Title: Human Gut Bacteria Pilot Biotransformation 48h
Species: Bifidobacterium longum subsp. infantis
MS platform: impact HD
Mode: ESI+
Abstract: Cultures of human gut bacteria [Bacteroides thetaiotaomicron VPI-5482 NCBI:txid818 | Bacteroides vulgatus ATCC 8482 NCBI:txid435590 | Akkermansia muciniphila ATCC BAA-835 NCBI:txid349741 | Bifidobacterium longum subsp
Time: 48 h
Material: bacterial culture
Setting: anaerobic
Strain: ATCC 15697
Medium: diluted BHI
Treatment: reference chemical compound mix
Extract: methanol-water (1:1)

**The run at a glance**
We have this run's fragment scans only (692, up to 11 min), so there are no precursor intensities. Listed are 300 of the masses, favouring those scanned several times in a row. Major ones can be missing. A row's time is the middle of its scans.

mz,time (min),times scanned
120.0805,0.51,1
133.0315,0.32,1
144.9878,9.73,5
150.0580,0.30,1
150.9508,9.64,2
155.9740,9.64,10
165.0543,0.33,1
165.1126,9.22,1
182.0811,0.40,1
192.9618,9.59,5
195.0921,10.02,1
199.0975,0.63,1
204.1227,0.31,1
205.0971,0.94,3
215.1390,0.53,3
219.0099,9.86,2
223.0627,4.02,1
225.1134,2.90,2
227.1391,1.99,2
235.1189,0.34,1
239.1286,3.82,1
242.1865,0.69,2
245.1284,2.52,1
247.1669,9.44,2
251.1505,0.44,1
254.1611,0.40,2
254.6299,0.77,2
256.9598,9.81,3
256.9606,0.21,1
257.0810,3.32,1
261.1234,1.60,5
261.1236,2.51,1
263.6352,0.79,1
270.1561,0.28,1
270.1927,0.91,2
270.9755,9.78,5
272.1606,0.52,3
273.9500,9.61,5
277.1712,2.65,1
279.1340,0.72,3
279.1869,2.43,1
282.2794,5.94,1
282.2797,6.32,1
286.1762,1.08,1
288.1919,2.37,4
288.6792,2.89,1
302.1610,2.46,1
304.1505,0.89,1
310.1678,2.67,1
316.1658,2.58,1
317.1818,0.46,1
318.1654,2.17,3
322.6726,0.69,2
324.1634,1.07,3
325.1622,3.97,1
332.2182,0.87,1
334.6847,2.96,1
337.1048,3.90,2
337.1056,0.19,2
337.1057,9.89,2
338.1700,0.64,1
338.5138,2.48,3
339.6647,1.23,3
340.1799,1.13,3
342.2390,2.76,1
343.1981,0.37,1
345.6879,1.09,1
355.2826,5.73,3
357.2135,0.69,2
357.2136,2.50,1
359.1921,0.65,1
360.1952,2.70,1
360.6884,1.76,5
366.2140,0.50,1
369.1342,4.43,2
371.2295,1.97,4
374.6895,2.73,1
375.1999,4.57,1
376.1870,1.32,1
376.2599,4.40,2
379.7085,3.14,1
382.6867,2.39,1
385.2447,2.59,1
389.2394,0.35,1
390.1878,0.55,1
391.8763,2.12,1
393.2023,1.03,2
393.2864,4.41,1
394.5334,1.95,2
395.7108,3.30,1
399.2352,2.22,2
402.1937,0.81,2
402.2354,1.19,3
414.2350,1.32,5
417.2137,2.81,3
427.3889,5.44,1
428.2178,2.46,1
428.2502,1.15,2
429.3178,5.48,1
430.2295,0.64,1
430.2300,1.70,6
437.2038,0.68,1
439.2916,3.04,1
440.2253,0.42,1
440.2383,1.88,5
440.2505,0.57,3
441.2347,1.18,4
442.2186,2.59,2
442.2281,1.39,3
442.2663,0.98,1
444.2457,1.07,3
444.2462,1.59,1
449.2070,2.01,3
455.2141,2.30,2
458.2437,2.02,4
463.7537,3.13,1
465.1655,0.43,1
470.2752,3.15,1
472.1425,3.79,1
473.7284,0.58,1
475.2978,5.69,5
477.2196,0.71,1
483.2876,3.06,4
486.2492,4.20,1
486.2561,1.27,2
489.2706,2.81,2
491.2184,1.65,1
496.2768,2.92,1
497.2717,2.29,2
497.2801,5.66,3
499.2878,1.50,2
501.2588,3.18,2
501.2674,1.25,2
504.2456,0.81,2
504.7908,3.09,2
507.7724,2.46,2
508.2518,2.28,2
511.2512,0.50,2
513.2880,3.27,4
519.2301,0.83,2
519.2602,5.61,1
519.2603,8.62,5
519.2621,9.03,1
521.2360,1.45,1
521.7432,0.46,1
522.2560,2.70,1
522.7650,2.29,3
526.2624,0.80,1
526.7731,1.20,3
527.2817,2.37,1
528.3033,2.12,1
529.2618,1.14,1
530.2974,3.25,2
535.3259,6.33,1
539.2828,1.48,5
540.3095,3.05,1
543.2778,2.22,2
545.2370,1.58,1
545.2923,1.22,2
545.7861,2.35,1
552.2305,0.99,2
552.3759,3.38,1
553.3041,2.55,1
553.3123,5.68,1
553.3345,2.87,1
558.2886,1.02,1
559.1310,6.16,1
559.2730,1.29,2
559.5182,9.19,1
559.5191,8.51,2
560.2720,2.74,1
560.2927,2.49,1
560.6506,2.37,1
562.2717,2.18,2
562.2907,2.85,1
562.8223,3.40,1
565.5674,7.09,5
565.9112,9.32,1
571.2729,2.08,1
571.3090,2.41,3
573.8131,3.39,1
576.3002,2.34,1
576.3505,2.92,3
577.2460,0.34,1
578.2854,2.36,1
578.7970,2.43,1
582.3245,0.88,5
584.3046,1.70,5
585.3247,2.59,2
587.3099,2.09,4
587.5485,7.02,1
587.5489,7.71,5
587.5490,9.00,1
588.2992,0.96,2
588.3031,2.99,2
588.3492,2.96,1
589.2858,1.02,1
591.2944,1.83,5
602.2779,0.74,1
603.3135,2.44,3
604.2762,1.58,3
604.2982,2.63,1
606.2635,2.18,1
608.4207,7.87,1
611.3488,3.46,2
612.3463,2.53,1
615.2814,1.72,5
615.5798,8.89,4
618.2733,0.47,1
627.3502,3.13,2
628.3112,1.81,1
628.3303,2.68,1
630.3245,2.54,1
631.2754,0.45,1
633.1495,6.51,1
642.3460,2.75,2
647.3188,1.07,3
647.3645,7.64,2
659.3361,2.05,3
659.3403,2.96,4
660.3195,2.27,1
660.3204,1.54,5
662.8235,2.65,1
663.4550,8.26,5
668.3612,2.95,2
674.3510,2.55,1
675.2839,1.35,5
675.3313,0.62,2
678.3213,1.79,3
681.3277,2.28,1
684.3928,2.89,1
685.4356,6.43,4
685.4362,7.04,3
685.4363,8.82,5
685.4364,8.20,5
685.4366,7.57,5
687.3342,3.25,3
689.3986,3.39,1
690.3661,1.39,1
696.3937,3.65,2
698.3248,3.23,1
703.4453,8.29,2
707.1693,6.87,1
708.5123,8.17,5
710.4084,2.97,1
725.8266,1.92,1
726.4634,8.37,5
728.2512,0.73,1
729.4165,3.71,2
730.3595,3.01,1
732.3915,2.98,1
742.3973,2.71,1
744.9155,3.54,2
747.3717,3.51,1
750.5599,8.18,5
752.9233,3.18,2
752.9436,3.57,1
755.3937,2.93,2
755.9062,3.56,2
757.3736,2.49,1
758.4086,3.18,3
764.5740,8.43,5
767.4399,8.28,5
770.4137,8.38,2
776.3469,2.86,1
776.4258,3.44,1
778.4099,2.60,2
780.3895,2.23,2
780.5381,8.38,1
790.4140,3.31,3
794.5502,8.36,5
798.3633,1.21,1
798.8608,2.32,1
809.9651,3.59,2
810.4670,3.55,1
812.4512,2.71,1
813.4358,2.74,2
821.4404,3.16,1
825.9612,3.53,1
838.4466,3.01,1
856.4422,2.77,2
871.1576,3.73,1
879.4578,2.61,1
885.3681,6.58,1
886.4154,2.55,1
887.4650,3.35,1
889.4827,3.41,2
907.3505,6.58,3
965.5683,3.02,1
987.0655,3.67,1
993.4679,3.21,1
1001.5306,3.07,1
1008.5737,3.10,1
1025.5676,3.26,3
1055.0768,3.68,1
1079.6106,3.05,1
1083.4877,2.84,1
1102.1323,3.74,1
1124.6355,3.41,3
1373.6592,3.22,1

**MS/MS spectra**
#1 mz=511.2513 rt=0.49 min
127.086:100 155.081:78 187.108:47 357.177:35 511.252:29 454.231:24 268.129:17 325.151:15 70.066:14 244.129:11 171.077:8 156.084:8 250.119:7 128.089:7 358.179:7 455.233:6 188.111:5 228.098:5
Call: Tentatively CC(NC(=O)C1CCCN1C(=O)CNC(=O)C1CC(O)CN1C(=O)C1CCCN1C(=O)CN)C(=O)O or a related isomer (C22H34N6O8, [M+H]+). Likely class: Polypeptides.
Peak assignments: 70.066: C4H8N+; 127.086: C6H11N2O+; 155.081: C7H11N2O2+; 171.077: C7H11N2O3+; 187.108: C8H15N2O3+; 228.098: C9H14N3O4+; 244.129: C10H18N3O4+; 250.119: C12H16N3O3+; 268.129: C12H18N3O4+; 325.151: C14H21N4O5+ (loss of C8H14N2O3); 357.177: C15H25N4O6+ (loss of C7H10N2O2); 511.252: precursor

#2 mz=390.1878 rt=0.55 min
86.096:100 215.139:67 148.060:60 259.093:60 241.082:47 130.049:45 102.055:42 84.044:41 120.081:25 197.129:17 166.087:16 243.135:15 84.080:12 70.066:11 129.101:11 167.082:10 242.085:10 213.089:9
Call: Tentatively Leu-Glu-Glu, CC(C)CC(N)C(=O)NC(CCC(=O)O)C(=O)NC(CCC(=O)O)C(=O)O or a related isomer (C16H27N3O8, [M+H]+). Likely class: Polypeptides.
Ranked candidates for C16H27N3O8 [M+H]+: 40% Leu-Glu-Glu, CC(C)CC(N)C(=O)NC(CCC(=O)O)C(=O)NC(CCC(=O)O)C(=O)O; 6% Ile-Glu-Glu, CCC(C)C(N)C(=O)NC(CCC(=O)O)C(=O)NC(CCC(=O)O)C(=O)O; 54% other
Peak assignments: 84.044: C4H6NO+; 84.080: C5H10N+; 86.096: C5H12N+; 102.055: C4H8NO2+; 120.081: C8H10N+; 130.049: C5H8NO3+; 148.060: C5H10NO4+; 166.087: C9H12NO2+; 197.129: C10H17N2O2+ (loss of C6H11NO6); 215.139: C10H19N2O3+ (loss of C6H9NO5); 241.082: C10H13N2O5+ (loss of C6H15NO3); 243.135: C11H19N2O4+ (loss of C5H9NO4); 259.093: C10H15N2O6+ (loss of C6H13NO2)

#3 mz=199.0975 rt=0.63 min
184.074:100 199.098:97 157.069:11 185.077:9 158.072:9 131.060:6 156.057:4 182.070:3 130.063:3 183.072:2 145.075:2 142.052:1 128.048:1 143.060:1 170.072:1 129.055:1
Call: [M+H]+ of 2-Amino-3-methyl-imidazo[4,5-f]quinoline (IQ) (C11H10N4); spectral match. Cn1c(N)nc2c3cccnc3ccc21 No standard was run, so an isomer is possible. Class: Quinolines and derivatives.
Peak assignments: 131.060: C8H7N2+ (loss of C3H4N2); 158.072: C9H8N3+ (loss of C2H3N); 199.098: precursor

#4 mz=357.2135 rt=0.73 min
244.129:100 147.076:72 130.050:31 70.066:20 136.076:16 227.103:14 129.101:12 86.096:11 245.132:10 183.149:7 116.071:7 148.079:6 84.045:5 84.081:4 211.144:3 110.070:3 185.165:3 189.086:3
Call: Tentatively Ile-Pro-Gln, CCC(C)C(N)C(=O)N1CCCC1C(=O)NC(CCC(N)=O)C(=O)O or a related isomer (C16H28N4O5, [M+H]+).
Ranked candidates for C16H28N4O5 [M+H]+: 38% Ile-Pro-Gln, CCC(C)C(N)C(=O)N1CCCC1C(=O)NC(CCC(N)=O)C(=O)O; 20% Leu-Pro-Gln, CC(C)CC(N)C(=O)N1CCCC1C(=O)NC(CCC(N)=O)C(=O)O; 42% other
Peak assignments: 70.066: C4H8N+; 84.045: C4H6NO+; 86.096: C5H12N+; 116.071: C5H10NO2+; 129.101: C6H13N2O+; 130.050: C5H8NO3+; 136.076: C8H10NO+; 147.076: C5H11N2O3+; 183.149: C10H19N2O+ (loss of C6H10N2O4); 227.103: C10H15N2O4+ (loss of C6H14N2O); 244.129: C10H18N3O4+ (loss of C6H11NO)

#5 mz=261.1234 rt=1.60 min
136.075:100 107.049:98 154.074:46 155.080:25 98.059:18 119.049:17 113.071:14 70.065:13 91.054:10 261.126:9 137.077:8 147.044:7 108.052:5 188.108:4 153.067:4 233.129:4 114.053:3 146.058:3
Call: Neutral formula C14H16N2O3 ([M+H]+); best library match cyclo(tyrosyl-prolyl), SMILES Oc1ccc(CC2N=C(O)C3CCCN3C2=O)cc1. Belongs to Organic acids and derivatives / Carboxylic acids and derivatives.
Peak assignments: 70.065: C4H8N+ pyrrolinium (proline/pyrrolidine immonium); 91.054: C7H7+ benzyl/tropylium; 98.059: C5H8NO+ (loss of C9H9NO2); 107.049: C7H7O+ hydroxybenzyl; 113.071: C5H9N2O+ (loss of C9H8O2); 119.049: C8H7O+ (loss of C6H10N2O2); 136.075: C8H10NO+ tyrosine immonium; 147.044: C9H7O2+ (loss of C5H10N2O); 153.067: C7H9N2O2+ (*C1N=C(O)C2CCCN2C1=O); 154.074: C7H10N2O2+•; 261.126: precursor

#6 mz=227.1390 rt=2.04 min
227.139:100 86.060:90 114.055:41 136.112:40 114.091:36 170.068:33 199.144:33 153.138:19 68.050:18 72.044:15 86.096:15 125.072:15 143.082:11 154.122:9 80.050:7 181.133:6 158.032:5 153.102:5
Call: Tentative: cyclo(L-Leu-L-4-Hyp) (C11H18N2O3, [M+H]+), CC(C)CC1NC(=O)C2CC(O)CN2C1=O, or a close isomer.
Peak assignments: 72.044: C3H6NO+ (loss of C8H13NO2); 80.050: C5H6N+ (loss of C6H13NO3); 86.060: C4H8NO+ (loss of C7H11NO2); 86.096: C5H12N+ (loss of C6H7NO3); 114.055: C5H8NO2+ (loss of C6H11NO); 114.091: C6H12NO+ (loss of C5H7NO2); 136.112: C9H14N+ (loss of C2H5NO3); 143.082: C6H11N2O2+ (loss of C5H8O); 153.138: C9H17N2+ (loss of C2H2O3); 154.122: C9H16NO+ (loss of C2H3NO2); 170.068: C7H10N2O3+•; 181.133: C10H17N2O+ (loss of CH2O2); 199.144: C10H19N2O2+ (loss of CO); 227.139: precursor

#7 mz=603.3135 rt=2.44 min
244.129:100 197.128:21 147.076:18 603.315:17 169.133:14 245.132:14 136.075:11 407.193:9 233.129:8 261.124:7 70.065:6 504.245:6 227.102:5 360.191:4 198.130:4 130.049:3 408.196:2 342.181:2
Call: Likely CC(C)C(N)C(=O)N1CCCC1C(=O)NC(Cc1ccc(O)cc1)C(=O)N1CCCC1C(=O)NC(CCC(N)=O)C(=O)O or a close isomer (C29H42N6O8, [M+H]+). Likely class: Polypeptides.
Peak assignments: 70.065: C4H8N+; 136.075: C8H10NO+; 147.076: C5H11N2O3+; 169.133: C9H17N2O+; 197.128: C10H17N2O2+; 227.102: C10H15N2O4+; 233.129: C13H17N2O2+; 244.129: C10H18N3O4+; 261.124: C14H17N2O3+; 360.191: C19H26N3O4+; 504.245: C24H34N5O7+ (loss of C5H9NO); 603.315: precursor

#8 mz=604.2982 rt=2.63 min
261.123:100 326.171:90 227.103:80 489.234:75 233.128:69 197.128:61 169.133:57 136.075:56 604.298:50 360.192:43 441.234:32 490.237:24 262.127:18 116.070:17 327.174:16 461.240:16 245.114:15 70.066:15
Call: Likely beta-casochemotide-1, CC(C)C(NC(=O)C1CCCN1C(=O)C(N)Cc1ccc(O)cc1)C(=O)NC(CCC(=O)O)C(=O)N1CCCC1C(=O)O or a close isomer (C29H41N5O9, [M+H]+).
Peak assignments: 70.066: C4H8N+; 116.070: C5H10NO2+; 136.075: C8H10NO+; 169.133: C9H17N2O+; 197.128: C10H17N2O2+; 227.103: C10H15N2O4+; 233.128: C13H17N2O2+; 245.114: C10H17N2O5+; 261.123: C14H17N2O3+; 326.171: C15H24N3O5+; 360.192: C19H26N3O4+; 441.234: C20H33N4O7+ (loss of C9H9NO2); 461.240: C23H33N4O6+ (loss of C6H9NO3); 489.234: C24H33N4O7+ (loss of C5H9NO2); 604.298: precursor

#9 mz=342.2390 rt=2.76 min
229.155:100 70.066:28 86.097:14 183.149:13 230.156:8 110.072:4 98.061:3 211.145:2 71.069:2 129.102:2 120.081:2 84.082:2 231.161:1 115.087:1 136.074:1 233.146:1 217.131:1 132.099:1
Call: C17H31N3O4, seen as [M+H]+. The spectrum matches diprotin A, CCC(C)C(N)C(=O)N1CCCC1C(=O)NC(C(=O)O)C(C)CC (MSI level 2). A positional isomer or stereoisomer could give the same spectrum. Belongs to Organic acids and derivatives > Carboxylic acids and derivatives.
Peak assignments: 70.066: C4H8N+; 84.082: C5H10N+; 86.097: C5H12N+; 98.061: C5H8NO+; 129.102: C6H13N2O+; 183.149: C10H19N2O+ (loss of C7H13NO3); 229.155: C11H21N2O3+ (loss of C6H11NO)

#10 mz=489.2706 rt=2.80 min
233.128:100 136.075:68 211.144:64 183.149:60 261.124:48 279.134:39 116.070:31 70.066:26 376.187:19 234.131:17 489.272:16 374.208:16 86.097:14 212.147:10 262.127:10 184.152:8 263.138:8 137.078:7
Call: Tentatively CC(C)CC(N)C(=O)N1CCCC1C(=O)NC(Cc1ccc(O)cc1)C(=O)N1CCCC1C(=O)O or a related isomer (C25H36N4O6, [M+H]+). Likely class: Polypeptides.
Ranked candidates for C25H36N4O6 [M+H]+: 34% CC(C)CC(N)C(=O)N1CCCC1C(=O)NC(Cc1ccc(O)cc1)C(=O)N1CCCC1C(=O)O; 6% CCC(C)C(N)C(=O)N1CCCC1C(=O)NC(Cc1ccc(O)cc1)C(=O)N1CCCC1C(=O)O (in silico); 60% other
Peak assignments: 70.066: C4H8N+; 86.097: C5H12N+; 116.070: C5H10NO2+; 136.075: C8H10NO+; 183.149: C10H19N2O+; 211.144: C11H19N2O2+; 233.128: C13H17N2O2+; 261.124: C14H17N2O3+; 263.138: C14H19N2O3+; 279.134: C14H19N2O4+; 489.272: precursor

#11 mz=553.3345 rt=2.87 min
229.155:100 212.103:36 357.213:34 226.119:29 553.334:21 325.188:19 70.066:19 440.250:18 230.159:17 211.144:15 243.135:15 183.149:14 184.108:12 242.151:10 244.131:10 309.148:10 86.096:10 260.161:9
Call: Tentatively CCC(C)C(NC(=O)C(N)CC(N)=O)C(=O)N1CCCC1C(=O)N1CCCC1C(=O)NC(CC(C)C)C(=O)O or a related isomer (C26H44N6O7, [M+H]+). A better scan would help confirm this.
Ranked candidates for C26H44N6O7 [M+H]+: 28% CCC(C)C(NC(=O)C(N)CC(N)=O)C(=O)N1CCCC1C(=O)N1CCCC1C(=O)NC(CC(C)C)C(=O)O; 8% CCC(C)C(NC(=O)C1CCCN1C(=O)C1CCCN1C(=O)C(NC(=O)C(N)CC(N)=O)C(C)CC)C(=O)O (in silico); 64% other
Peak assignments: 70.066: C4H8N+; 86.096: C5H12N+; 183.149: C10H19N2O+; 184.108: C8H14N3O2+; 211.144: C11H19N2O2+; 212.103: C9H14N3O3+; 226.119: C12H18O4+•; 229.155: C11H21N2O3+; 243.135: C12H15N6+; 260.161: C11H22N3O4+; 325.188: C15H25N4O4+; 357.213: C16H29N4O5+ (loss of C10H16N2O2); 440.250: C20H34N5O6+ (loss of C6H11NO); 553.334: precursor

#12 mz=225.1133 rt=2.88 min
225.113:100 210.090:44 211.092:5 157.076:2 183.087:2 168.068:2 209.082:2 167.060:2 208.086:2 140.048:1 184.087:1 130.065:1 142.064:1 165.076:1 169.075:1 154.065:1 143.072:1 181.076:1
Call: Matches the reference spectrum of PHIP. Formula C13H12N4, ion [M+H]+, structure Cn1c(N)nc2ncc(-c3ccccc3)cc21. (Organoheterocyclic compounds > Imidazopyridines).
Peak assignments: 130.065: C9H8N+ (loss of C4H5N3); 142.064: C10H8N+ (loss of C3H5N3); 154.065: C11H8N+ (loss of C2H5N3); 157.076: C10H9N2+ (loss of C3H4N2); 167.060: C11H7N2+ (loss of C2H6N2); 181.076: C12H9N2+ (loss of CH4N2); 208.086: C13H10N3+ (loss of NH3); 209.082: C12H9N4+ (loss of CH4); 210.090: C12H10N4+•; 225.113: precursor

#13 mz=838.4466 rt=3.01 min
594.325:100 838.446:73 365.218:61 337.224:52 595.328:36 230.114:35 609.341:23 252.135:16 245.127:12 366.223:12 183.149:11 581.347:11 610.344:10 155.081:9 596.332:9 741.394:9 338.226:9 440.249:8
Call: Tentatively CCC(C)C(NC(=O)C1CCCN1C(=O)CNC(=O)C1CCCN1C(=O)C(Cc1ccccc1)NC(=O)C1CCCN1)C(=O)N1CCCC1C(=O)NC(CC(N)=O)C(=O)O or a related isomer (C41H59N9O10, [M+H]+).
Peak assignments: 155.081: C7H11N2O2+; 183.149: C10H19N2O+; 245.127: C12H15N5O+•; 252.135: C14H20O4+•; 337.224: C17H29N4O3+; 838.446: precursor

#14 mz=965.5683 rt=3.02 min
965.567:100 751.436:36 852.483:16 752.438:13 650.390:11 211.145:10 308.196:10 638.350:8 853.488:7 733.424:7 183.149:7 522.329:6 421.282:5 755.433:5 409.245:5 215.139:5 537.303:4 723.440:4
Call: Tentatively CCC(C)C(N)C(=O)N1CCCC1C(=O)N1CCCC1C(=O)NC(CC(C)C)C(=O)NC(C(=O)NC(CCC(N)=O)C(=O)NC(C(=O)N1CCCC1C(=O)NC(C(=O)O)C(C)C)C(C)O)C(C)O or a related isomer (C45H76N10O13, [M+H]+). Likely class: Polypeptides.
Peak assignments: 183.149: C10H19N2O+; 211.145: C11H19N2O2+; 215.139: C10H19N2O3+; 308.196: C16H26N3O3+; 965.567: precursor

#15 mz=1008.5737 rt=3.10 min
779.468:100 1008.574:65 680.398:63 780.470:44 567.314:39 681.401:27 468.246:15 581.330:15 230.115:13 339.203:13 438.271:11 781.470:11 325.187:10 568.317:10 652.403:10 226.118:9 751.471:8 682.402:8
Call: Tentatively CCC(C)C(NC(=O)C(CCC(=O)O)NC(=O)C(CC(C)C)NC(=O)C(CCC(N)=O)NC(=O)C1CCCN1C(=O)C(N)C(C)C)C(=O)NC(C(=O)N1CCCC1C(=O)NC(CC(N)=O)C(=O)O)C(C)C or a related isomer (C46H77N11O14, [M+H]+).
Peak assignments: 226.118: C10H16N3O3+; 230.115: C10H12N7+; 1008.574: precursor

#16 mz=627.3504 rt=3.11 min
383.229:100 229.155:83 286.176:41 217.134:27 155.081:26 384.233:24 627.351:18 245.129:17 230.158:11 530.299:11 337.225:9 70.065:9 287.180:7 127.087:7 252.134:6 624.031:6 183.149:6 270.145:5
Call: Likely Isoleucine, L-prolyl-phenylalanyl-prolylglycyl-prolyl-, CCC(C)C(NC(=O)C1CCCN1C(=O)CNC(=O)C1CCCN1C(=O)C(Cc1ccccc1)NC(=O)C1CCCN1)C(=O)O or a close isomer (C32H46N6O7, [M+H]+). Likely class: Polypeptides.
Peak assignments: 70.065: C4H8N+; 127.087: C6H11N2O+; 155.081: C7H11N2O2+; 183.149: C10H19N2O+; 217.134: C13H17N2O+; 229.155: C11H21N2O3+; 245.129: C14H17N2O2+; 252.134: C12H18N3O3+; 270.145: C12H20N3O4+; 286.176: C13H24N3O4+; 383.229: C18H31N4O5+; 627.351: precursor

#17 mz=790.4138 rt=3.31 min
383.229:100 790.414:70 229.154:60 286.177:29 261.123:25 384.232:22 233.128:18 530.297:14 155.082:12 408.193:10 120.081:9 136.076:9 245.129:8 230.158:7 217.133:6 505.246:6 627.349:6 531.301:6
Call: Likely CCC(C)C(NC(=O)C1CCCN1C(=O)CNC(=O)C1CCCN1C(=O)C(Cc1ccccc1)NC(=O)C1CCCN1C(=O)C(N)Cc1ccc(O)cc1)C(=O)O or a close isomer (C41H55N7O9, [M+H]+).
Peak assignments: 120.081: C8H10N+; 136.076: C8H10NO+; 155.082: C7H11N2O2+; 217.133: C13H17N2O+; 229.154: C11H21N2O3+; 233.128: C13H17N2O2+; 245.129: C14H17N2O2+; 261.123: C14H17N2O3+; 383.229: C18H31N4O5+; 530.297: C27H40N5O6+; 790.414: precursor

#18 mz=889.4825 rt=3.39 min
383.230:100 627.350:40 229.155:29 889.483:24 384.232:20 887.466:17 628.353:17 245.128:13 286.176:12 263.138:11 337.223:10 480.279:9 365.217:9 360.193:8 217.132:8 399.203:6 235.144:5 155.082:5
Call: Tentatively CCC(C)C(NC(=O)C1CCCN1C(=O)CNC(=O)C1CCCN1C(=O)C(Cc1ccccc1)NC(=O)C1CCCN1C(=O)C(Cc1ccc(O)cc1)NC(=O)C(N)C(C)C)C(=O)O or a related isomer (C46H64N8O10, [M+H]+). Likely class: Carboxylic acids and derivatives.
Ranked candidates for C46H64N8O10 [M+H]+: 38% CCC(C)C(NC(=O)C1CCCN1C(=O)CNC(=O)C1CCCN1C(=O)C(Cc1ccccc1)NC(=O)C1CCCN1C(=O)C(Cc1ccc(O)cc1)NC(=O)C(N)C(C)C)C(=O)O; 62% other
Peak assignments: 155.082: C7H11N2O2+; 229.155: C11H21N2O3+; 235.144: C13H19N2O2+; 245.128: C14H17N2O2+; 263.138: C14H19N2O3+; 360.193: C20H22N7+; 889.483: precursor

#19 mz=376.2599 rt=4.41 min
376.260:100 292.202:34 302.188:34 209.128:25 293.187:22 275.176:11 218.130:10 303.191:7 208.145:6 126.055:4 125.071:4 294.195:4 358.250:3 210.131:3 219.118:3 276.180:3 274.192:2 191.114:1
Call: [M+H]+ of C21H33N3O3, probably CC(C)(C)C(=O)Nc1cc(NC(=O)C(C)(C)C)cc(NC(=O)C(C)(C)C)c1. Likely class: Benzene and substituted derivatives.
Ranked candidates for C21H33N3O3 [M+H]+: 71% CC(C)(C)C(=O)Nc1cc(NC(=O)C(C)(C)C)cc(NC(=O)C(C)(C)C)c1; 29% other
Peak assignments: 125.071: C6H9N2O+; 126.055: C6H8NO2+; 208.145: C11H18N3O+ (loss of C10H16O2); 209.128: C11H17N2O2+ (loss of C10H17NO); 218.130: C14H18O2+•; 275.176: C16H23N2O2+ (*c1cc(NC(=O)C(C)(C)C)cc(NC(=O)C(C)(C)C)c1); 292.202: C16H26N3O2+ (*Nc1cc(NC(=O)C(C)(C)C)cc(NC(=O)C(C)(C)C)c1); 293.187: C16H25N2O3+ (loss of C5H9N); 294.195: C19H24N3+; 302.188: C19H26O3+•; 358.250: C21H32N3O2+ (loss of H2O); 376.260: precursor

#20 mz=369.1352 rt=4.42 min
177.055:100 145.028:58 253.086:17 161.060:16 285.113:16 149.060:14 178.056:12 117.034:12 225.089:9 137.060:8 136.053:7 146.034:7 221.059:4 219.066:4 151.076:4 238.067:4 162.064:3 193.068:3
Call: [M+H]+, C21H20O6, COc1cc(C=CC(=O)CC(=O)C=Cc2ccc(O)c(OC)c2)ccc1O, curcumin [level 2] Could also be COc1cc(C=CC(=O)C=C(O)C=Cc2ccc(O)c(OC)c2)ccc1O.
Peak assignments: 117.034: C8H5O+; 137.060: C8H9O2+; 145.028: C9H5O2+; 149.060: C9H9O2+; 161.060: C10H9O2+; 177.055: C10H9O3+ (loss of C11H12O3); 219.066: C12H11O4+ (loss of C9H10O2); 221.059: C15H9O2+ (loss of C6H12O4); 253.086: C16H13O3+ (loss of C5H8O3); 285.113: C17H17O4+ (loss of C4H4O2)

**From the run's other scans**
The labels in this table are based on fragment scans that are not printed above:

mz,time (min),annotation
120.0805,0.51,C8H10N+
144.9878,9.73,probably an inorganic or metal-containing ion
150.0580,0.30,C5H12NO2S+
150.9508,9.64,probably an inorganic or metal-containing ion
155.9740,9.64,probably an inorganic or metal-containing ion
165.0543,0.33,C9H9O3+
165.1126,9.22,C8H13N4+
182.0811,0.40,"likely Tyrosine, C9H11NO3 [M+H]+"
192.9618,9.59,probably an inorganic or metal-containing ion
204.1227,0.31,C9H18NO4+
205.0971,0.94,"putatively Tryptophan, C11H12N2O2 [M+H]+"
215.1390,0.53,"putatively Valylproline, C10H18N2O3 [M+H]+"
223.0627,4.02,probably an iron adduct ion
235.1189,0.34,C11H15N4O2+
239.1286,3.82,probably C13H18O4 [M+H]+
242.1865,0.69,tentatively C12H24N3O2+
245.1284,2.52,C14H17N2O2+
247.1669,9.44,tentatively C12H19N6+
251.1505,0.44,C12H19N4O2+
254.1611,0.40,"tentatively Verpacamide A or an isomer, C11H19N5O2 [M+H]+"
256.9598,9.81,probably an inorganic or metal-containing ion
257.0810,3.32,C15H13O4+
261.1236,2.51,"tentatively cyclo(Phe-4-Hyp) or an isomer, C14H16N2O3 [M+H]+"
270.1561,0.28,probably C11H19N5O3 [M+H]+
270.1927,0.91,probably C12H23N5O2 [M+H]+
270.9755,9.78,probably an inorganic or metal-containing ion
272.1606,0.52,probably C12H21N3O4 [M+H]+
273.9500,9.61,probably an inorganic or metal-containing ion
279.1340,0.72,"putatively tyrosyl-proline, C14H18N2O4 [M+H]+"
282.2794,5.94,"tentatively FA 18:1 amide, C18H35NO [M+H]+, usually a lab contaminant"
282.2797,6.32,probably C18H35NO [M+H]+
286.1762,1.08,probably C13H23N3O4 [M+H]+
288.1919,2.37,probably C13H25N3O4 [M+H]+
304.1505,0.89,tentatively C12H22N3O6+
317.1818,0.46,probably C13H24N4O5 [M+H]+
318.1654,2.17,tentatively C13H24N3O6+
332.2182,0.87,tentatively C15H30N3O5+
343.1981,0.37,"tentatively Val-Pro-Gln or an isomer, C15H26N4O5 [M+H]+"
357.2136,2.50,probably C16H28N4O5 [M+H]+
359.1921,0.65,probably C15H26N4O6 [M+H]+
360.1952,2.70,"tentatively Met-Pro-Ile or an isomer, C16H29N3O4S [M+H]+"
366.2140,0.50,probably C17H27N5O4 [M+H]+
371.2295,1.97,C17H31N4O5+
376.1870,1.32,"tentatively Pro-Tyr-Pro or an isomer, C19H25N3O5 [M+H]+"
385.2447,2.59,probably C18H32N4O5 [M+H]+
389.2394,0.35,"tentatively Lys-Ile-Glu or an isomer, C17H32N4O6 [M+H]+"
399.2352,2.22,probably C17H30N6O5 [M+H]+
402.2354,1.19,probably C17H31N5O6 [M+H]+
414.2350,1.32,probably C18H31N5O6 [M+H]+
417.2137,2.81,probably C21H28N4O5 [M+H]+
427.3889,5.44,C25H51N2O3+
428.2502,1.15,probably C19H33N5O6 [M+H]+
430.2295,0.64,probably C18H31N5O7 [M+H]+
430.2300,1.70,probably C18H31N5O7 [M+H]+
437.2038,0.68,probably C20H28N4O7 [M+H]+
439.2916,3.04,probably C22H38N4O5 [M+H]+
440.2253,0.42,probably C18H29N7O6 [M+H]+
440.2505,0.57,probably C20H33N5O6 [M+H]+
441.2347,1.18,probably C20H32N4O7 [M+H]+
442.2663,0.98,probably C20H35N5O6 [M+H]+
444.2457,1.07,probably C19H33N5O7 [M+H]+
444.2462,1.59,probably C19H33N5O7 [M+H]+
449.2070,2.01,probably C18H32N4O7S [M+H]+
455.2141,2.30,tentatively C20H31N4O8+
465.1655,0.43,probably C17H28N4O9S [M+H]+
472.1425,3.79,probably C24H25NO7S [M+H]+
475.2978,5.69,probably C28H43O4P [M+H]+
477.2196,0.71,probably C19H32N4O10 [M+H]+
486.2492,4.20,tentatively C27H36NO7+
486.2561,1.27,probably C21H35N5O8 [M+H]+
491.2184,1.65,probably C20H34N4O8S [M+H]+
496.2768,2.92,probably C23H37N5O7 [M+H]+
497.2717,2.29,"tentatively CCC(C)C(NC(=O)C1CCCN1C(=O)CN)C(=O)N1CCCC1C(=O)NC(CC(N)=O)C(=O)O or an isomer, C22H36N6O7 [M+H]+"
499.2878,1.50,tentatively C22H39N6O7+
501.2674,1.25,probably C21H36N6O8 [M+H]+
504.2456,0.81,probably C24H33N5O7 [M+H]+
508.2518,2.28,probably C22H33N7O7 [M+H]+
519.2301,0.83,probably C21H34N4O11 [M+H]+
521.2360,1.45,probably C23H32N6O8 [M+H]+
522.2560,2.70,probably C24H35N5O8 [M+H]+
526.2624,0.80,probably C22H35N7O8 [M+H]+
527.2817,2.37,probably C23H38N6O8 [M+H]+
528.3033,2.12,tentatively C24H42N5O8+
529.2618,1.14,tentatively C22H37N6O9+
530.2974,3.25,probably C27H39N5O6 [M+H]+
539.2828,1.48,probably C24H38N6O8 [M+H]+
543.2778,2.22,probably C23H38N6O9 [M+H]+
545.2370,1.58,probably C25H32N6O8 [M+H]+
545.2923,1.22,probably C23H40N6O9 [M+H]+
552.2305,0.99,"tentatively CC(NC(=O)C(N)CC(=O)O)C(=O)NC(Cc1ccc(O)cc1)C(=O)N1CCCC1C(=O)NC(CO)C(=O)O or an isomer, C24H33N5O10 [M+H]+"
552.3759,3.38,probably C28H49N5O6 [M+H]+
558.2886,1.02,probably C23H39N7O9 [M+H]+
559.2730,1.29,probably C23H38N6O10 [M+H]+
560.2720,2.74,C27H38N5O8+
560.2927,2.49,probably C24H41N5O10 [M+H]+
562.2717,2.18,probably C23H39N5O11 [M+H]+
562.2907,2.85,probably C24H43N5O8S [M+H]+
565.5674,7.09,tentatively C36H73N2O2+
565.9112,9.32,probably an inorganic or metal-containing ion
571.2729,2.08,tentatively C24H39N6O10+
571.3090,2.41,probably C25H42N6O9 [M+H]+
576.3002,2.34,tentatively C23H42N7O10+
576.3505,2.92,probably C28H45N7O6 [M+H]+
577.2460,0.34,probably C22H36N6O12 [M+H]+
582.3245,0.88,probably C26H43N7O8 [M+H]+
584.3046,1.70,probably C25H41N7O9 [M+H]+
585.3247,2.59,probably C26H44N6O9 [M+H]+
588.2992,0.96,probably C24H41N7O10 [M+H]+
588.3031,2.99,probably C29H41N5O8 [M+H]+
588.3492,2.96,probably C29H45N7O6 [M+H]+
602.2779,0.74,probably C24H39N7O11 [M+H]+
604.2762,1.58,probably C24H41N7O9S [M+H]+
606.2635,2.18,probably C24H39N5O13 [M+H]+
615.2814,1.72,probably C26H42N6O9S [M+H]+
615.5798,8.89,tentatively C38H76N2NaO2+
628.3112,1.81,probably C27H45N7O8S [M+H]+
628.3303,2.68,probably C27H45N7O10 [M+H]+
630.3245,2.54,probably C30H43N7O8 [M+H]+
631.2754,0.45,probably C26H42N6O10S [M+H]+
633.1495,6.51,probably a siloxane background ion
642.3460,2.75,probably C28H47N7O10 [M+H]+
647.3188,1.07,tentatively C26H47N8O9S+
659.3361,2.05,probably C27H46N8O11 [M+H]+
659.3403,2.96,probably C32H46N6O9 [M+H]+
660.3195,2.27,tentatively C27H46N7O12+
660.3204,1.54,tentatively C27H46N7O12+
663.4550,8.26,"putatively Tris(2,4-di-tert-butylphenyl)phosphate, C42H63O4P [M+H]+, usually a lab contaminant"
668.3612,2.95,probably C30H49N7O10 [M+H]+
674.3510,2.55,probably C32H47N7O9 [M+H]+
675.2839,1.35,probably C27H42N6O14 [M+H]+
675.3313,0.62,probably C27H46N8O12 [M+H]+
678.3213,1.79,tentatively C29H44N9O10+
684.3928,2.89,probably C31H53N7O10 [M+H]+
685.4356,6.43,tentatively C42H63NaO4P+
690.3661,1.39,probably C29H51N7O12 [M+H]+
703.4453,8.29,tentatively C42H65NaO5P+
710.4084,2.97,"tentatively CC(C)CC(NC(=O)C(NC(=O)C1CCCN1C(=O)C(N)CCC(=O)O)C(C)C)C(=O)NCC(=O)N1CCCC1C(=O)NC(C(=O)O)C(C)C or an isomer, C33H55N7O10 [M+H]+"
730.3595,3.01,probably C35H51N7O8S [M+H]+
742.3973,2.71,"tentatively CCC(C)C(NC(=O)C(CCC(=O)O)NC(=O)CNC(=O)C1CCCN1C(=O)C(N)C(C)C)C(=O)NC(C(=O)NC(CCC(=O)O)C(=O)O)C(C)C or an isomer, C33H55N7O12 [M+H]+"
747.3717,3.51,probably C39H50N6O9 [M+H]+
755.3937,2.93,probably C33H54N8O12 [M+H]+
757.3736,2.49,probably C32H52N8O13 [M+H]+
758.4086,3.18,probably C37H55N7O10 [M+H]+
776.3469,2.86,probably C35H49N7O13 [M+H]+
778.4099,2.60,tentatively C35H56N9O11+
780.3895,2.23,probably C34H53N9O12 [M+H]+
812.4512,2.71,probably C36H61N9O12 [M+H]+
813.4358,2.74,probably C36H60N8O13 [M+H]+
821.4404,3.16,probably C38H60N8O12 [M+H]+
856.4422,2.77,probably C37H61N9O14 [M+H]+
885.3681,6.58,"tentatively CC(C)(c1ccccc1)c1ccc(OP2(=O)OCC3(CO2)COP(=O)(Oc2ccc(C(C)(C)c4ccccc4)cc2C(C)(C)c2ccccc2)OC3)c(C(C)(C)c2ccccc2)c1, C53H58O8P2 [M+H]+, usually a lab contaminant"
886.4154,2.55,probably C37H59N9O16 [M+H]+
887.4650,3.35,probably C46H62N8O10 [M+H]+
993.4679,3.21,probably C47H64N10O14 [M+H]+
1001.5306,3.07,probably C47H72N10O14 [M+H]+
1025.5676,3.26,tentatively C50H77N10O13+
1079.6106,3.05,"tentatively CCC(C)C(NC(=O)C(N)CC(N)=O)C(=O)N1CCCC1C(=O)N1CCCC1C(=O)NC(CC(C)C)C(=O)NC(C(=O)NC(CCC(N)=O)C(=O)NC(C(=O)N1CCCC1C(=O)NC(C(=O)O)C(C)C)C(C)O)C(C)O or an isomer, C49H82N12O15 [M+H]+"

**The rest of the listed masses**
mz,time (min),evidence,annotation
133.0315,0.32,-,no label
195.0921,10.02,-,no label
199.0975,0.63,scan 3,"putatively 2-Amino-3-methyl-imidazo[4,5-f]quinoline (IQ), C11H10N4 [M+H]+"
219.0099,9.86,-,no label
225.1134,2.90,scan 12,"putatively PHIP, C13H12N4 [M+H]+"
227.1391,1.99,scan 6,"tentatively cyclo(L-Leu-L-4-Hyp) or an isomer, C11H18N2O3 [M+H]+"
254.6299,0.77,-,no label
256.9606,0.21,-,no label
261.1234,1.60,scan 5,"putatively cyclo(tyrosyl-prolyl), C14H16N2O3 [M+H]+"
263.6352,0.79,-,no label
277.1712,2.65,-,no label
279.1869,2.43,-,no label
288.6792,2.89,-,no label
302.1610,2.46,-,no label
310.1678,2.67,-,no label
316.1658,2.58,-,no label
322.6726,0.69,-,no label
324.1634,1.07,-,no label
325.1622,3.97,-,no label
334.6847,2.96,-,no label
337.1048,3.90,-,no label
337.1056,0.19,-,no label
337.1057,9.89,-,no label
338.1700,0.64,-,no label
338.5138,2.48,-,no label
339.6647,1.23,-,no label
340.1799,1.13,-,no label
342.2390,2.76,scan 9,"putatively diprotin A or an isomer, C17H31N3O4 [M+H]+"
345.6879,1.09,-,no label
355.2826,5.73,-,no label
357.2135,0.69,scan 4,"tentatively Ile-Pro-Gln or an isomer, C16H28N4O5 [M+H]+"
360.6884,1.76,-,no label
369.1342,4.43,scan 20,"putatively curcumin or an isomer, C21H20O6 [M+H]+"
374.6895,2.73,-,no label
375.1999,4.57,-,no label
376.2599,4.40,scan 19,"likely CC(C)(C)C(=O)Nc1cc(NC(=O)C(C)(C)C)cc(NC(=O)C(C)(C)C)c1, C21H33N3O3 [M+H]+, usually a lab contaminant"
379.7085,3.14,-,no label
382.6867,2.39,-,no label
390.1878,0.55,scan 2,"tentatively Leu-Glu-Glu or an isomer, C16H27N3O8 [M+H]+"
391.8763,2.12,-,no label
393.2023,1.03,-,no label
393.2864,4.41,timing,"probably [M+NH4]+ of the molecule that gives 376.2599 (C21H33N3O3), usually a lab contaminant"
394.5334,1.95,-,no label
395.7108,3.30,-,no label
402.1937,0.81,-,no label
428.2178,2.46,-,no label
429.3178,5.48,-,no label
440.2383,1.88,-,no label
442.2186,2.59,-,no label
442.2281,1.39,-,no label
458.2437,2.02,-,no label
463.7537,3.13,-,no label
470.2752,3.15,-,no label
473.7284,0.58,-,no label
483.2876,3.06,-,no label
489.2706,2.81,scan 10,"tentatively CC(C)CC(N)C(=O)N1CCCC1C(=O)NC(Cc1ccc(O)cc1)C(=O)N1CCCC1C(=O)O or an isomer, C25H36N4O6 [M+H]+"
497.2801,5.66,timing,probably [M+Na]+ of the molecule that gives 475.2978 (C28H43O4P)
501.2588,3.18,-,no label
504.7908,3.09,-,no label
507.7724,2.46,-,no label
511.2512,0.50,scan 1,"tentatively CC(NC(=O)C1CCCN1C(=O)CNC(=O)C1CC(O)CN1C(=O)C1CCCN1C(=O)CN)C(=O)O or an isomer, C22H34N6O8 [M+H]+"
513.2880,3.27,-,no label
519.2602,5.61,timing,probably [M+2Na-H]+ of the molecule that gives 475.2978 (C28H43O4P)
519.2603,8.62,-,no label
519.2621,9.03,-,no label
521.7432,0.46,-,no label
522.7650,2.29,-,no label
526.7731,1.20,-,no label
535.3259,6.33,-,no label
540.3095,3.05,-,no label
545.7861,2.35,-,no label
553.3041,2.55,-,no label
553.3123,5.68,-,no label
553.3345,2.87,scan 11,"tentatively CCC(C)C(NC(=O)C(N)CC(N)=O)C(=O)N1CCCC1C(=O)N1CCCC1C(=O)NC(CC(C)C)C(=O)O or an isomer, C26H44N6O7 [M+H]+"
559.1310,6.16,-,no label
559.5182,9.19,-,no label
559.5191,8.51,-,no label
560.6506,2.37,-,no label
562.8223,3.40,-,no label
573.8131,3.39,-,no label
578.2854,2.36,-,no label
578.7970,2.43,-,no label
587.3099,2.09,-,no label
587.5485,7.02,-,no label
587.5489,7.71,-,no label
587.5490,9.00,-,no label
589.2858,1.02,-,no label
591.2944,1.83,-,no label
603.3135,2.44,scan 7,"likely CC(C)C(N)C(=O)N1CCCC1C(=O)NC(Cc1ccc(O)cc1)C(=O)N1CCCC1C(=O)NC(CCC(N)=O)C(=O)O or an isomer, C29H42N6O8 [M+H]+"
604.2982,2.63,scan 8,"likely beta-casochemotide-1 or an isomer, C29H41N5O9 [M+H]+"
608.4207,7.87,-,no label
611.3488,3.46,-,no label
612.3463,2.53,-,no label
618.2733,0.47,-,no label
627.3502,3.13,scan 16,"likely Isoleucine, L-prolyl-phenylalanyl-prolylglycyl-prolyl- or an isomer, C32H46N6O7 [M+H]+"
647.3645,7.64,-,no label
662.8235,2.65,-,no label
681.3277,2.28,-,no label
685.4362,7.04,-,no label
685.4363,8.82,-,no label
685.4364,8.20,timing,"probably [M+Na]+ of the molecule that gives 663.4550 (putatively Tris(2,4-di-tert-butylphenyl)phosphate), usually a lab contaminant"
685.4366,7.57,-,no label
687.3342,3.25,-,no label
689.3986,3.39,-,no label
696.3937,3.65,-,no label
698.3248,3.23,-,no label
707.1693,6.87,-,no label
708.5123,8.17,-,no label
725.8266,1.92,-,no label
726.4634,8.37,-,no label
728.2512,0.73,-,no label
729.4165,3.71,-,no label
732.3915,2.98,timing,probably [M+Na]+ of the molecule that gives 710.4084 (C33H55N7O10)
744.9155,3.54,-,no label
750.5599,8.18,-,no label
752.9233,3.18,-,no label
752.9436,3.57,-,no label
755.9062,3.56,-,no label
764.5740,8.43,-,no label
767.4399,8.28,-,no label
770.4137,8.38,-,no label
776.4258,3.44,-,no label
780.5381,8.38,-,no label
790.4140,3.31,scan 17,"likely CCC(C)C(NC(=O)C1CCCN1C(=O)CNC(=O)C1CCCN1C(=O)C(Cc1ccccc1)NC(=O)C1CCCN1C(=O)C(N)Cc1ccc(O)cc1)C(=O)O or an isomer, C41H55N7O9 [M+H]+"
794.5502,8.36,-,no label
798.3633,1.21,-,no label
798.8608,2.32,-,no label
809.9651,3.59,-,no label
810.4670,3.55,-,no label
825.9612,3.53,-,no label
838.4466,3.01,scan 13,"tentatively CCC(C)C(NC(=O)C1CCCN1C(=O)CNC(=O)C1CCCN1C(=O)C(Cc1ccccc1)NC(=O)C1CCCN1)C(=O)N1CCCC1C(=O)NC(CC(N)=O)C(=O)O or an isomer, C41H59N9O10 [M+H]+"
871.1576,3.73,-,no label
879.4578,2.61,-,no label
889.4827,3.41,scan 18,"tentatively CCC(C)C(NC(=O)C1CCCN1C(=O)CNC(=O)C1CCCN1C(=O)C(Cc1ccccc1)NC(=O)C1CCCN1C(=O)C(Cc1ccc(O)cc1)NC(=O)C(N)C(C)C)C(=O)O or an isomer, C46H64N8O10 [M+H]+"
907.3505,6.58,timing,"probably [M+Na]+ of the molecule that gives 885.3681 (C53H58O8P2), usually a lab contaminant"
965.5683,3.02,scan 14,"tentatively CCC(C)C(N)C(=O)N1CCCC1C(=O)N1CCCC1C(=O)NC(CC(C)C)C(=O)NC(C(=O)NC(CCC(N)=O)C(=O)NC(C(=O)N1CCCC1C(=O)NC(C(=O)O)C(C)C)C(C)O)C(C)O or an isomer, C45H76N10O13 [M+H]+"
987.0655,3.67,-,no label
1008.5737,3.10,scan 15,"tentatively CCC(C)C(NC(=O)C(CCC(=O)O)NC(=O)C(CC(C)C)NC(=O)C(CCC(N)=O)NC(=O)C1CCCN1C(=O)C(N)C(C)C)C(=O)NC(C(=O)N1CCCC1C(=O)NC(CC(N)=O)C(=O)O)C(C)C or an isomer, C46H77N11O14 [M+H]+"
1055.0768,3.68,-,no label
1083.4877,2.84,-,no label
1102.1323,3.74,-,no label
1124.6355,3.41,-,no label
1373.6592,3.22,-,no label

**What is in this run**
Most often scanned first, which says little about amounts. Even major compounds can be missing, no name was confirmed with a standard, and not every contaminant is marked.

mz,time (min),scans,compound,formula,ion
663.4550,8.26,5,"putatively Tris(2,4-di-tert-butylphenyl)phosphate, usually a lab contaminant",C42H63O4P,[M+H]+
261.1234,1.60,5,putatively cyclo(tyrosyl-prolyl),C14H16N2O3,[M+H]+
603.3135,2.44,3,likely CC(C)C(N)C(=O)N1CCCC1C(=O)NC(Cc1ccc(O)cc1)C(=O)N1CCCC1C(=O)NC(CCC(N)=O)C(=O)O or an isomer,C29H42N6O8,[M+H]+
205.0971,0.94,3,putatively Tryptophan,C11H12N2O2,[M+H]+
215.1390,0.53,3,putatively Valylproline,C10H18N2O3,[M+H]+
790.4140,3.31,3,likely CCC(C)C(NC(=O)C1CCCN1C(=O)CNC(=O)C1CCCN1C(=O)C(Cc1ccccc1)NC(=O)C1CCCN1C(=O)C(N)Cc1ccc(O)cc1)C(=O)O or an isomer,C41H55N7O9,[M+H]+
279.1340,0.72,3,putatively tyrosyl-proline,C14H18N2O4,[M+H]+
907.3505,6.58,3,"tentatively CC(C)(c1ccccc1)c1ccc(OP2(=O)OCC3(CO2)COP(=O)(Oc2ccc(C(C)(C)c4ccccc4)cc2C(C)(C)c2ccccc2)OC3)c(C(C)(C)c2ccccc2)c1, usually a lab contaminant",C53H58O8P2,probably [M+Na]+
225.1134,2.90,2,putatively PHIP,C13H12N4,[M+H]+
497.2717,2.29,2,tentatively CCC(C)C(NC(=O)C1CCCN1C(=O)CN)C(=O)N1CCCC1C(=O)NC(CC(N)=O)C(=O)O or an isomer,C22H36N6O7,[M+H]+
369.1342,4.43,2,putatively curcumin or an isomer,C21H20O6,[M+H]+
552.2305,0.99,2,tentatively CC(NC(=O)C(N)CC(=O)O)C(=O)NC(Cc1ccc(O)cc1)C(=O)N1CCCC1C(=O)NC(CO)C(=O)O or an isomer,C24H33N5O10,[M+H]+
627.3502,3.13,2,"likely Isoleucine, L-prolyl-phenylalanyl-prolylglycyl-prolyl- or an isomer",C32H46N6O7,[M+H]+
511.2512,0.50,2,tentatively CC(NC(=O)C1CCCN1C(=O)CNC(=O)C1CC(O)CN1C(=O)C1CCCN1C(=O)CN)C(=O)O or an isomer,C22H34N6O8,[M+H]+
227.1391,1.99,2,tentatively cyclo(L-Leu-L-4-Hyp) or an isomer,C11H18N2O3,[M+H]+
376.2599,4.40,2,"likely CC(C)(C)C(=O)Nc1cc(NC(=O)C(C)(C)C)cc(NC(=O)C(C)(C)C)c1, usually a lab contaminant",C21H33N3O3,[M+H]+
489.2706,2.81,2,tentatively CC(C)CC(N)C(=O)N1CCCC1C(=O)NC(Cc1ccc(O)cc1)C(=O)N1CCCC1C(=O)O or an isomer,C25H36N4O6,[M+H]+
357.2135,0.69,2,tentatively Ile-Pro-Gln or an isomer,C16H28N4O5,[M+H]+
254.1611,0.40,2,tentatively Verpacamide A or an isomer,C11H19N5O2,[M+H]+
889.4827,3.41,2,tentatively CCC(C)C(NC(=O)C1CCCN1C(=O)CNC(=O)C1CCCN1C(=O)C(Cc1ccccc1)NC(=O)C1CCCN1C(=O)C(Cc1ccc(O)cc1)NC(=O)C(N)C(C)C)C(=O)O or an isomer,C46H64N8O10,[M+H]+
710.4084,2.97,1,tentatively CC(C)CC(NC(=O)C(NC(=O)C1CCCN1C(=O)C(N)CCC(=O)O)C(C)C)C(=O)NCC(=O)N1CCCC1C(=O)NC(C(=O)O)C(C)C or an isomer,C33H55N7O10,[M+H]+
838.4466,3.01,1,tentatively CCC(C)C(NC(=O)C1CCCN1C(=O)CNC(=O)C1CCCN1C(=O)C(Cc1ccccc1)NC(=O)C1CCCN1)C(=O)N1CCCC1C(=O)NC(CC(N)=O)C(=O)O or an isomer,C41H59N9O10,[M+H]+
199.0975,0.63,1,"putatively 2-Amino-3-methyl-imidazo[4,5-f]quinoline (IQ)",C11H10N4,[M+H]+
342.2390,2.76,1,putatively diprotin A or an isomer,C17H31N3O4,[M+H]+
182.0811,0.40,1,likely Tyrosine,C9H11NO3,[M+H]+
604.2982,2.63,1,likely beta-casochemotide-1 or an isomer,C29H41N5O9,[M+H]+
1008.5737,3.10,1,tentatively CCC(C)C(NC(=O)C(CCC(=O)O)NC(=O)C(CC(C)C)NC(=O)C(CCC(N)=O)NC(=O)C1CCCN1C(=O)C(N)C(C)C)C(=O)NC(C(=O)N1CCCC1C(=O)NC(CC(N)=O)C(=O)O)C(C)C or an isomer,C46H77N11O14,[M+H]+
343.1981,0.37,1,tentatively Val-Pro-Gln or an isomer,C15H26N4O5,[M+H]+
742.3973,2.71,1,tentatively CCC(C)C(NC(=O)C(CCC(=O)O)NC(=O)CNC(=O)C1CCCN1C(=O)C(N)C(C)C)C(=O)NC(C(=O)NC(CCC(=O)O)C(=O)O)C(C)C or an isomer,C33H55N7O12,[M+H]+
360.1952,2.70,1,tentatively Met-Pro-Ile or an isomer,C16H29N3O4S,[M+H]+
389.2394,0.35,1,tentatively Lys-Ile-Glu or an isomer,C17H32N4O6,[M+H]+
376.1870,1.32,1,tentatively Pro-Tyr-Pro or an isomer,C19H25N3O5,[M+H]+
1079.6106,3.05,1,tentatively CCC(C)C(NC(=O)C(N)CC(N)=O)C(=O)N1CCCC1C(=O)N1CCCC1C(=O)NC(CC(C)C)C(=O)NC(C(=O)NC(CCC(N)=O)C(=O)NC(C(=O)N1CCCC1C(=O)NC(C(=O)O)C(C)C)C(C)O)C(C)O or an isomer,C49H82N12O15,[M+H]+
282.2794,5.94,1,"tentatively FA 18:1 amide, usually a lab contaminant",C18H35NO,[M+H]+
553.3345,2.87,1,tentatively CCC(C)C(NC(=O)C(N)CC(N)=O)C(=O)N1CCCC1C(=O)N1CCCC1C(=O)NC(CC(C)C)C(=O)O or an isomer,C26H44N6O7,[M+H]+
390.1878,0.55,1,tentatively Leu-Glu-Glu or an isomer,C16H27N3O8,[M+H]+
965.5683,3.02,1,tentatively CCC(C)C(N)C(=O)N1CCCC1C(=O)N1CCCC1C(=O)NC(CC(C)C)C(=O)NC(C(=O)NC(CCC(N)=O)C(=O)NC(C(=O)N1CCCC1C(=O)NC(C(=O)O)C(C)C)C(C)O)C(C)O or an isomer,C45H76N10O13,[M+H]+
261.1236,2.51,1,tentatively cyclo(Phe-4-Hyp) or an isomer,C14H16N2O3,[M+H]+